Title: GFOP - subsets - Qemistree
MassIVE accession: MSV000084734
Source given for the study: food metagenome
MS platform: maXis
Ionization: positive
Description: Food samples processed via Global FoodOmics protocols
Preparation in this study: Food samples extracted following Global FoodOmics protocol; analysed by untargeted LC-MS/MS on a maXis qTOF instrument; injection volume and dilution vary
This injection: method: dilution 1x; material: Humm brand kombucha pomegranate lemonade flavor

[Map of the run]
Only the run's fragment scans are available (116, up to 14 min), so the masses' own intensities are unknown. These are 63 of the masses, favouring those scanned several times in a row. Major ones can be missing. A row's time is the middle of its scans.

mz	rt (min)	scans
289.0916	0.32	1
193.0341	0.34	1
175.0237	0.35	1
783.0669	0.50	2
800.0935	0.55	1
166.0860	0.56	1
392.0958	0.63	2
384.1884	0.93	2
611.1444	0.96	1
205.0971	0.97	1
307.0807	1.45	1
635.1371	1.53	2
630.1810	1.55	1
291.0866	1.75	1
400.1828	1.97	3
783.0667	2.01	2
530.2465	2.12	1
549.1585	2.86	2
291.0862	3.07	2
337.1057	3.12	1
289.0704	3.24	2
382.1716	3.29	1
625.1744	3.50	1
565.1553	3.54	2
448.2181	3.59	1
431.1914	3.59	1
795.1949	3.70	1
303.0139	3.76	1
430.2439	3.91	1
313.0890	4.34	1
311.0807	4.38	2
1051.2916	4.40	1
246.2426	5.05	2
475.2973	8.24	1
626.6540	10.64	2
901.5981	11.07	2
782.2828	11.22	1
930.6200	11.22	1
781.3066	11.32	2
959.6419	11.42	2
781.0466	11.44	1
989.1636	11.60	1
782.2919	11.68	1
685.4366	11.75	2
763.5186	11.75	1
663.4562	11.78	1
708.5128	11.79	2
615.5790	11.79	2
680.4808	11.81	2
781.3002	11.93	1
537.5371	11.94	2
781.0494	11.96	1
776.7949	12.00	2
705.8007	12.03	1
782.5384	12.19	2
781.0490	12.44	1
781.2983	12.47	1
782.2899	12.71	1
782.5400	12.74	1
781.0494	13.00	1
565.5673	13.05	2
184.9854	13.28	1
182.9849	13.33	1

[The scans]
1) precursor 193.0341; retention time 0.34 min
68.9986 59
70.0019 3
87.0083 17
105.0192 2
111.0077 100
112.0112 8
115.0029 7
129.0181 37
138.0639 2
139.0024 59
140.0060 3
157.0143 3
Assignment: Level 2: Citric acid | C6H8O7 | [M+H]+ | O=C(O)CC(O)(CC(=O)O)C(=O)O Isomers are not excluded.
Assigned peaks:
- 129.0181 C5H5O4+ loss of CH2O2 + H2O
- 115.0029 C4H3O4+ loss of C2H6O3
- 111.0077 C5H3O3+
- 87.0083 C3H3O3+

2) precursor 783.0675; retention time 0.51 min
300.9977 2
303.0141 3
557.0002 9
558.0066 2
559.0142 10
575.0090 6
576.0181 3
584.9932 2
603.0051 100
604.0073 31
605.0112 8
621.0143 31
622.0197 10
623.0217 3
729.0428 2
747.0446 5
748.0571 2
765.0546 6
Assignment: Likely Punicalin, O=C1OCC2OC(O)C(O)C(O)C2OC(=O)c2cc(O)c(O)c(O)c2-c2c(O)c(O)c3oc(=O)c4c(c(O)c(O)c5oc(=O)c2c3c54)-c2c1cc(O)c(O)c2O or a close isomer (C34H22O22, [M+H]+). Estimated probability 0.82. Class: Tannins.
Assigned peaks:
- 765.0546 C34H21O21+ loss of H2O
- 747.0446 C34H19O20+ loss of 2 H2O
Candidates for C34H22O22 [M+H]+, with the chance of each:
- Punicalin, O=C1OCC2OC(O)C(O)C(O)C2OC(=O)c2cc(O)c(O)c(O)c2-c2c(O)c(O)c3oc(=O)c4c(c(O)c(O)c5oc(=O)c2c3c54)-c2c1cc(O)c(O)c2O: 0.10
- O=CC(O)C(O)C1OC(=O)c2cc(O)c(O)c(O)c2-c2c(O)c(O)c3oc(=O)c4c(c(O)c(O)c5oc(=O)c2c3c54)-c2c(cc(O)c(O)c2O)C(=O)OCC1O: 0.06
- O=C1OCC2OC(O)C(OC(=O)c3cc(O)c(O)c(O)c3-c3c(O)c(O)c4oc(=O)c5c(c(O)c(O)c6oc(=O)c3c4c65)-c3c1cc(O)c(O)c3O)C(O)C2O: 0.05
- something else: 0.79

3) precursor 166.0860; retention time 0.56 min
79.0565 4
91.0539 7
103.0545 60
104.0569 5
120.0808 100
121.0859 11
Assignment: Best structure, with high confidence: Phenylalanine, NC(Cc1ccccc1)C(=O)O (C9H11NO2, [M+H]+). Estimated probability 0.94.
Assigned peaks:
- 120.0808 C8H10N+ phenylalanine immonium
- 103.0545 C8H7+ loss of CH5NO2
- 91.0539 C7H7+ benzyl/tropylium
Candidates for C9H11NO2 [M+H]+, with the chance of each:
- Phenylalanine, NC(Cc1ccccc1)C(=O)O: 0.94
- something else: 0.06

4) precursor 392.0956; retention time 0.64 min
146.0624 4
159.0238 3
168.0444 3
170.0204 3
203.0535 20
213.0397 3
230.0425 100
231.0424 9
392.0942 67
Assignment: C16H19NNaO9+; most likely C16H19NO9 as [M+Na]+. No structure assigned. Estimated probability 0.98.
Assigned peaks:
- 392.0942 precursor
- 230.0425 C10H9NNaO4+
- 203.0535 C6H12NaO6+
Candidates for C16H19NO9 [M+Na]+, with the chance of each:
- O=C(O)CC1(OC2OC(CO)C(O)C(O)C2O)C(=O)Nc2ccccc21: 0.16
- something else: 0.84

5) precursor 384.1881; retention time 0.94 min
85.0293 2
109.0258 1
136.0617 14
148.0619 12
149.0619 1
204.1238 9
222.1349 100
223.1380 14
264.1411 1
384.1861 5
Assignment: C16H26N5O6+; most likely C16H25N5O6 as [M+H]+. No structure assigned. Estimated probability 0.99.
Assigned peaks:
- 384.1861 precursor
- 222.1349 C10H16N5O+
- 204.1238 C10H14N5+
- 148.0619 C6H6N5+
- 136.0617 C5H6N5+
Candidates for C16H25N5O6 [M+H]+, with the chance of each:
- Dihydrozeatin O-Glucoside, CC(CCNc1ncnc2[nH]cnc12)COC1OC(CO)C(O)C(O)C1O: 0.22
- Dihydrozeatin-9-glucoside, CC(CO)CCNc1ncnc2c1ncn2C1OC(CO)C(O)C(O)C1O: 0.20
- dihydrozeatin-7-N-glucose, CC(CO)CCNc1ncnc2ncn(C3OC(CO)C(O)C(O)C3O)c12: 0.19
- something else: 0.39

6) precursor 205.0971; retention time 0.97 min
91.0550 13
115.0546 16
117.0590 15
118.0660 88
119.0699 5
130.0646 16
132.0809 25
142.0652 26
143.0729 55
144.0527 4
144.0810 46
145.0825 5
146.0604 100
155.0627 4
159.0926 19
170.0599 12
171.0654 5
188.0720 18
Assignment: Neutral formula C11H12N2O2 ([M+H]+); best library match Tryptophan, SMILES NC(Cc1c[nH]c2ccccc12)C(=O)O.
Assigned peaks:
- 170.0599 C11H8NO+ loss of H2O + NH3
- 159.0926 C10H11N2+ tryptophan immonium
- 146.0604 C9H8NO+ loss of C2H5NO
- 144.0810 C10H10N+ loss of CH3NO2
- 143.0729 C10H9N+•
- 142.0652 C10H8N+ loss of CH5NO2
- 132.0809 C9H10N+ (piece *Cc1c[nH]c2ccccc12)
- 130.0646 C9H8N+ indolylmethyl (quinolinium)
- 118.0660 C8H8N+ (piece *c1c[nH]c2ccccc12)
- 115.0546 C9H7+ loss of C2H6N2O2
- 91.0550 C7H7+

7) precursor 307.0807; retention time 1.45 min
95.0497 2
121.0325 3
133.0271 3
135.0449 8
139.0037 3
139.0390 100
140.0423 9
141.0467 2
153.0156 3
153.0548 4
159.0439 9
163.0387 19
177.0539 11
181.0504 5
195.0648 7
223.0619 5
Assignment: [M+H]+ of Epigallocatechin (C15H14O7); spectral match. Oc1cc(O)c2c(c1)OC(c1cc(O)c(O)c(O)c1)C(O)C2.
Assigned peaks:
- 195.0648 C10H11O4+
- 181.0504 C9H9O4+ (piece *C1Oc2cc(O)cc(O)c2CC1O)
- 177.0539 C10H9O3+
- 163.0387 C9H7O3+
- 159.0439 C10H7O2+
- 153.0548 C8H9O3+
- 139.0390 C7H7O3+
- 135.0449 C8H7O2+
- 95.0497 C6H7O+

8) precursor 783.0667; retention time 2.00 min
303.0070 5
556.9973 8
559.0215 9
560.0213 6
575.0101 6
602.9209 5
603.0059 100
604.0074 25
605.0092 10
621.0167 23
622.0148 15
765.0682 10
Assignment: Likely Punicalin, O=C1OCC2OC(O)C(O)C(O)C2OC(=O)c2cc(O)c(O)c(O)c2-c2c(O)c(O)c3oc(=O)c4c(c(O)c(O)c5oc(=O)c2c3c54)-c2c1cc(O)c(O)c2O or a close isomer (C34H22O22, [M+H]+). Estimated probability 0.83. Class: Tannins.
Assigned peaks:
- 559.0215 C20H15O19+
Candidates for C34H22O22 [M+H]+, with the chance of each:
- Punicalin, O=C1OCC2OC(O)C(O)C(O)C2OC(=O)c2cc(O)c(O)c(O)c2-c2c(O)c(O)c3oc(=O)c4c(c(O)c(O)c5oc(=O)c2c3c54)-c2c1cc(O)c(O)c2O: 0.10
- O=CC(O)C(O)C1OC(=O)c2cc(O)c(O)c(O)c2-c2c(O)c(O)c3oc(=O)c4c(c(O)c(O)c5oc(=O)c2c3c54)-c2c(cc(O)c(O)c2O)C(=O)OCC1O: 0.06
- O=C1OCC2OC(O)C(OC(=O)c3cc(O)c(O)c(O)c3-c3c(O)c(O)c4oc(=O)c5c(c(O)c(O)c6oc(=O)c3c4c65)-c3c1cc(O)c(O)c3O)C(O)C2O: 0.05
- something else: 0.79

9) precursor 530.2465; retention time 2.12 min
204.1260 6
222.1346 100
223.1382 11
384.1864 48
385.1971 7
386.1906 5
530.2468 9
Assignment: C22H36N5O10+; most likely C22H35N5O10 as [M+H]+. No structure assigned. Estimated probability 0.99.
Assigned peaks:
- 530.2468 precursor
- 385.1971 C18H29N2O7+
Candidates for C22H35N5O10 [M+H]+, with the chance of each:
- CC(CCNc1ncnc2[nH]cnc12)COC1OC(COC2OC(C)C(O)C(O)C2O)C(O)C(O)C1O (in silico): 0.10
- something else: 0.90

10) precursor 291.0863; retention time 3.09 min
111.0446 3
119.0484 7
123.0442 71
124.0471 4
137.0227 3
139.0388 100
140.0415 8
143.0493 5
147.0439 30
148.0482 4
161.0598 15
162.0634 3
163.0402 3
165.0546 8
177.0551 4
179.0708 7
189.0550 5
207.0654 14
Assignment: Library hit: epicatechin; C15H14O6; [M+H]+; Oc1cc(O)c2c(c1)OC(c1ccc(O)c(O)c1)C(O)C2. Could also be 3`,4,4`,5,7-Pentahydroxyflavan (Oc1cc(O)c2c(c1)OC(c1ccc(O)c(O)c1)CC2O).
Assigned peaks:
- 207.0654 C11H11O4+ loss of C4H4O2
- 189.0550 C11H9O3+
- 179.0708 C10H11O3+
- 177.0551 C10H9O3+
- 165.0546 C9H9O3+
- 161.0598 C10H9O2+
- 147.0439 C9H7O2+
- 143.0493 C10H7O+
- 139.0388 C7H7O3+
- 137.0227 C7H5O3+
- 123.0442 C7H7O2+
- 119.0484 C8H7O+
- 111.0446 C6H7O2+

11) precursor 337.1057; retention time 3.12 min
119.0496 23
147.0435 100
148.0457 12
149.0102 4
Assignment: Tentatively Diethylene glycol dibenzoate, O=C(OCCOCCOC(=O)c1ccccc1)c1ccccc1 (C18H18O5, [M+Na]+). Another ion of the same compound would help confirm this. Estimated probability 0.52.
Assigned peaks:
- 147.0435 C9H7O2+
- 119.0496 C8H7O+

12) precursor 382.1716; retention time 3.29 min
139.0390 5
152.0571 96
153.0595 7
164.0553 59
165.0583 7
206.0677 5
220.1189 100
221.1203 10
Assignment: C16H24N5O6+; most likely C16H23N5O6 as [M+H]+. No structure assigned. Estimated probability 0.93.
Assigned peaks:
- 220.1189 C10H14N5O+
- 206.0677 C8H8N5O2+
- 164.0553 C5H10NO5+
- 152.0571 C5H6N5O+
- 139.0390 C7H7O3+

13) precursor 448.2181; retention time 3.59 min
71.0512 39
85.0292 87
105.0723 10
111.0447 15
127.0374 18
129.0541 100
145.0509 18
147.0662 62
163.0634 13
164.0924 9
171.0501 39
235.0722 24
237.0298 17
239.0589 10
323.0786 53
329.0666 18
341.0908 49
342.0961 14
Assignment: Likely 2-Phenylethyl D-rutinoside, CC1OC(OCC2OC(OCCc3ccccc3)C(O)C(O)C2O)C(O)C(O)C1O or a close isomer (C20H30O10, [M+NH4]+).

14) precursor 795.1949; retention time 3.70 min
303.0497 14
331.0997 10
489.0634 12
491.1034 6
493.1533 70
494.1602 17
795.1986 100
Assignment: C33H40NaO21+; most likely C33H40O21 as [M+Na]+. No structure assigned. Estimated probability 0.80.
Assigned peaks:
- 795.1986 precursor
- 491.1034 C19H23O15+
- 489.0634 C20H18NaO13+
- 331.0997 C12H20NaO9+
- 303.0497 C15H11O7+
Candidates for C33H40O21 [M+Na]+, with the chance of each:
- quercetin-3-O-glc-1-3-rham-1-6-glucoside, CC1OC(OCC2OC(Oc3c(-c4ccc(O)c(O)c4)oc4cc(O)cc(O)c4c3=O)C(O)C(O)C2O)C(O)C(OC2OC(CO)C(O)C(O)C2O)C1O: 0.07
- CC1OC(Oc2c(-c3ccc(O)c(O)c3)oc3cc(O)cc(O)c3c2=O)C(O)C(O)C1OC1OC(CO)C(OC2OC(CO)C(O)C(O)C2O)C(O)C1O: 0.03
- CC1OC(OCC2OC(Oc3c(-c4ccc(O)c(O)c4)oc4cc(O)cc(O)c4c3=O)C(O)C(O)C2OC2OC(CO)C(O)C(O)C2O)C(O)C(O)C1O: 0.03
- something else: 0.87

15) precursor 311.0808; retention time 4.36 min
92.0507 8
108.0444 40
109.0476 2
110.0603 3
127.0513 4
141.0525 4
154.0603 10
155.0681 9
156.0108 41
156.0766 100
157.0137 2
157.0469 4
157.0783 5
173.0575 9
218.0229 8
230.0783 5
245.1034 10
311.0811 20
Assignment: Likely Sulfadimethoxine, COc1cc(NS(=O)(=O)c2ccc(N)cc2)nc(OC)n1 (C12H14N4O4S, [M+H]+). Estimated probability 0.79.
Assigned peaks:
- 311.0811 precursor
- 245.1034 C12H13N4O2+ loss of H2O2S
- 218.0229 C6H8N3O4S+ (piece *S(=O)(=O)Nc1cc(OC)nc(OC)n1)
- 156.0766 C6H10N3O2+ (piece *Nc1cc(OC)nc(OC)n1)
- 156.0108 C6H6NO2S+ (piece *S(=O)(=O)c1ccc(N)cc1)
- 154.0603 C6H8N3O2+ (piece *Nc1cc(OC)nc(OC)n1)
- 108.0444 C6H6NO+
Candidates for C12H14N4O4S [M+H]+, with the chance of each:
- Sulfadimethoxine, COc1cc(NS(=O)(=O)c2ccc(N)cc2)nc(OC)n1: 0.79
- sulphamoprine, COc1cc(OC)nc(NS(=O)(=O)c2ccc(N)cc2)n1: 0.09
- Sulfadoxine, COc1ncnc(NS(=O)(=O)c2ccc(N)cc2)c1OC: 0.05
- something else: 0.07

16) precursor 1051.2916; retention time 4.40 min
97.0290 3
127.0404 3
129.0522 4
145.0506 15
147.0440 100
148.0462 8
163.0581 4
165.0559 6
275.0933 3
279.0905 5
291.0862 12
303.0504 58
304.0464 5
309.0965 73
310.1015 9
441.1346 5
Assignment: C47H55O27+; most likely C47H54O27 as [M+H]+. No structure assigned. Estimated probability 0.97.
Assigned peaks:
- 441.1346 C27H21O6+
- 309.0965 C15H17O7+
- 303.0504 C15H11O7+
- 291.0862 C15H15O6+
- 147.0440 C9H7O2+
Candidates for C47H54O27 [M+H]+, with the chance of each:
- Camelliquercetiside A, CC1OC(OCC2OC(Oc3c(-c4ccc(O)c(O)c4)oc4cc(O)cc(O)c4c3=O)C(OC(=O)C=Cc3ccc(O)cc3)C(OC3OCC(O)C(O)C3O)C2O)C(O)C(OC2OC(CO)C(O)C(O)C2O)C1O: 0.11
- something else: 0.89

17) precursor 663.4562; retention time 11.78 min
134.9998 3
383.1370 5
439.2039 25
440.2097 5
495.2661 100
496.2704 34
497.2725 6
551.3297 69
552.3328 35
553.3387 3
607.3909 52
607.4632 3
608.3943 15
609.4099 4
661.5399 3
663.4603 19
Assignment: [M+H]+ of Tris(2,4-di-tert-butylphenyl)phosphate (C42H63O4P); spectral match. CC(C)(C)c1ccc(OP(=O)(Oc2ccc(C(C)(C)C)cc2C(C)(C)C)Oc2ccc(C(C)(C)C)cc2C(C)(C)C)c(C(C)(C)C)c1 Isomers are not excluded.
Assigned peaks:
- 663.4603 precursor
- 607.3909 C38H56O4P+ loss of C4H8
- 551.3297 C34H48O4P+
- 495.2661 C30H40O4P+
- 439.2039 C26H32O4P+

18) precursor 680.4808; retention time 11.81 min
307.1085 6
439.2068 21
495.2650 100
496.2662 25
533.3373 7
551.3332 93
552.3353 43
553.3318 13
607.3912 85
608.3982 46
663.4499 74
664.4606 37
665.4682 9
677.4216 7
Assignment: Appears at about the same time as scan 17, and the two masses fit one molecule, C42H63O4P, as [M+H]+ there and [M+NH4]+ here. Likely Tris(2,4-di-tert-butylphenyl)phosphate, CC(C)(C)c1ccc(OP(=O)(Oc2ccc(C(C)(C)C)cc2C(C)(C)C)Oc2ccc(C(C)(C)C)cc2C(C)(C)C)c(C(C)(C)C)c1 (C42H63O4P, [M+NH4]+). Estimated probability 0.80.
Assigned peaks:
- 664.4606 C42H65O4P+•
- 608.3982 C38H57O4P+•
- 607.3912 C38H56O4P+ loss of C4H11N
- 553.3318 C33H48NO4P+•
- 495.2650 C30H40O4P+
- 307.1085 C16H20O4P+
Candidates for C42H63O4P [M+NH4]+, with the chance of each:
- Tris(2,4-di-tert-butylphenyl)phosphate, CC(C)(C)c1ccc(OP(=O)(Oc2ccc(C(C)(C)C)cc2C(C)(C)C)Oc2ccc(C(C)(C)C)cc2C(C)(C)C)c(C(C)(C)C)c1: 0.80
- something else: 0.20

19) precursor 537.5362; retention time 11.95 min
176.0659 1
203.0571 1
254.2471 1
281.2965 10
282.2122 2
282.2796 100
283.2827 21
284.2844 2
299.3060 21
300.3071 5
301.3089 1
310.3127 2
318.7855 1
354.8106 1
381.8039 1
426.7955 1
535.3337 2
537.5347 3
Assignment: C34H69N2O2+; most likely C34H68N2O2 as [M+H]+. No structure assigned. Estimated probability 0.97. Class: Fatty Acyls.
Assigned peaks:
- 537.5347 precursor
- 299.3060 C18H39N2O+
- 282.2796 C18H36NO+
Candidates for C34H68N2O2 [M+H]+, with the chance of each:
- N-[2-(hexadecanoylamino)ethyl]hexadecanamide, CCCCCCCCCCCCCCCC(=O)NCCNC(=O)CCCCCCCCCCCCCCC: 0.57
- something else: 0.43

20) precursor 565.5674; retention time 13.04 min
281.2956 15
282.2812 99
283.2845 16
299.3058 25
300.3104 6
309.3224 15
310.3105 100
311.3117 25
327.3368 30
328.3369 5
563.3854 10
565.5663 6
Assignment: Likely N-[2-(hexadecanoylamino)ethyl]octadecanamide, CCCCCCCCCCCCCCCCCC(=O)NCCNC(=O)CCCCCCCCCCCCCCC or a close isomer (C36H72N2O2, [M+H]+). Estimated probability 0.73. Class: Fatty Acyls. This scan alone may not settle the call.
Assigned peaks:
- 565.5663 precursor
- 327.3368 C20H43N2O+
- 310.3105 C20H40NO+
- 299.3058 C18H39N2O+
- 281.2956 C18H37N2+

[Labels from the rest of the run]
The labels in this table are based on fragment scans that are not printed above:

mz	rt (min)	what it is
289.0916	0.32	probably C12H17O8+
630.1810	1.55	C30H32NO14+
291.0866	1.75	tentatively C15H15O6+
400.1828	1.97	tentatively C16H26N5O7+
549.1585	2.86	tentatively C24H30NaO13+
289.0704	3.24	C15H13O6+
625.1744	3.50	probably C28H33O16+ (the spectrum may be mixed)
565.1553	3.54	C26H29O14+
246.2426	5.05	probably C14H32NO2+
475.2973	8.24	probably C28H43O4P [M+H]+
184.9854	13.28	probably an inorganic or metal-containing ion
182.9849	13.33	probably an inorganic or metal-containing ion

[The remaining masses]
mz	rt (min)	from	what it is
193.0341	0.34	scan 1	putatively Citric acid, C6H8O7 [M+H]+
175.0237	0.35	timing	probably [M+H-H2O]+ of the molecule that gives 193.0341 (putatively Citric acid)
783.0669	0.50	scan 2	likely Punicalin or an isomer, C34H22O22 [M+H]+
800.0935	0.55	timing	probably [M+NH4]+ of the molecule that gives 783.0669 (likely Punicalin or an isomer)
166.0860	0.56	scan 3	Phenylalanine, C9H11NO2 [M+H]+
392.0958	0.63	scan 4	probably C16H19NO9 [M+Na]+
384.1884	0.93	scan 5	probably C16H25N5O6 [M+H]+
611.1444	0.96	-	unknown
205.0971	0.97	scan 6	putatively Tryptophan, C11H12N2O2 [M+H]+
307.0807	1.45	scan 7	putatively Epigallocatechin, C15H14O7 [M+H]+
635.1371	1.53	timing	probably [2M+Na]+ of the molecule that gives 307.0807 (putatively Epigallocatechin)
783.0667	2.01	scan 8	likely Punicalin or an isomer, C34H22O22 [M+H]+
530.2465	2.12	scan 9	probably C22H35N5O10 [M+H]+
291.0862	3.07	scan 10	putatively epicatechin or an isomer, C15H14O6 [M+H]+
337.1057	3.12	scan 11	tentatively Diethylene glycol dibenzoate, C18H18O5 [M+Na]+, usually a lab contaminant
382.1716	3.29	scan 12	probably C16H23N5O6 [M+H]+
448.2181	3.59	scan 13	likely 2-Phenylethyl D-rutinoside or an isomer, C20H30O10 [M+NH4]+
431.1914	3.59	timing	probably [M+H]+ of the molecule that gives 448.2181 (likely 2-Phenylethyl D-rutinoside or an isomer)
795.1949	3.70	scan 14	probably C33H40O21 [M+Na]+
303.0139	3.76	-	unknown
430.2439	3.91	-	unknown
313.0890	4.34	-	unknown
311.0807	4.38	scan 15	likely Sulfadimethoxine, C12H14N4O4S [M+H]+, often an added standard
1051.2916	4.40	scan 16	probably C47H54O27 [M+H]+
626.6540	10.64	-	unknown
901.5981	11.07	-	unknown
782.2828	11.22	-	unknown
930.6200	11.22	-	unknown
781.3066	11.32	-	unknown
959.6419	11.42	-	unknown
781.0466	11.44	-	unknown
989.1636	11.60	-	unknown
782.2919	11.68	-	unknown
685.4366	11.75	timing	probably [M+Na]+ of the molecule that gives 663.4562 (putatively Tris(2,4-di-tert-butylphenyl)phosphate), usually a lab contaminant
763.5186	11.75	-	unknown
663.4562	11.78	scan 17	putatively Tris(2,4-di-tert-butylphenyl)phosphate, C42H63O4P [M+H]+, usually a lab contaminant
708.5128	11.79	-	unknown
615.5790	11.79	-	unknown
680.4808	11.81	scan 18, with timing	probably [M+NH4]+ of the molecule that gives 663.4562 (putatively Tris(2,4-di-tert-butylphenyl)phosphate), usually a lab contaminant
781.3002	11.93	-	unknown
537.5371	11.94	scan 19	probably C34H68N2O2 [M+H]+
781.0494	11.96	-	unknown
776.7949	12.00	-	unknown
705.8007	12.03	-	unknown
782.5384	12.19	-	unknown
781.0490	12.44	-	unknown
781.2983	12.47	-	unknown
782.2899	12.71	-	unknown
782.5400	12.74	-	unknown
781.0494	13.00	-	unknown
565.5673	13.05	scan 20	likely N-[2-(hexadecanoylamino)ethyl]octadecanamide or an isomer, C36H72N2O2 [M+H]+, usually a lab contaminant

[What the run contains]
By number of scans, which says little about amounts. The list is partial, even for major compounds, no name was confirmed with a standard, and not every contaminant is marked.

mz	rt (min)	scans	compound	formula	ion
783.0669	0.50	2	likely Punicalin or an isomer	C34H22O22	[M+H]+
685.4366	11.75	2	putatively Tris(2,4-di-tert-butylphenyl)phosphate, usually a lab contaminant	C42H63O4P	probably [M+Na]+
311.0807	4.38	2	likely Sulfadimethoxine, often an added standard	C12H14N4O4S	[M+H]+
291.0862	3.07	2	putatively epicatechin or an isomer	C15H14O6	[M+H]+
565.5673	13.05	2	likely N-[2-(hexadecanoylamino)ethyl]octadecanamide or an isomer, usually a lab contaminant	C36H72N2O2	[M+H]+
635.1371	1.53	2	putatively Epigallocatechin	C15H14O7	probably [2M+Na]+
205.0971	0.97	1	putatively Tryptophan	C11H12N2O2	[M+H]+
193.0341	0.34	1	putatively Citric acid	C6H8O7	[M+H]+
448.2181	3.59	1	likely 2-Phenylethyl D-rutinoside or an isomer	C20H30O10	[M+NH4]+
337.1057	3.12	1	tentatively Diethylene glycol dibenzoate, usually a lab contaminant	C18H18O5	[M+Na]+
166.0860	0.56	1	Phenylalanine	C9H11NO2	[M+H]+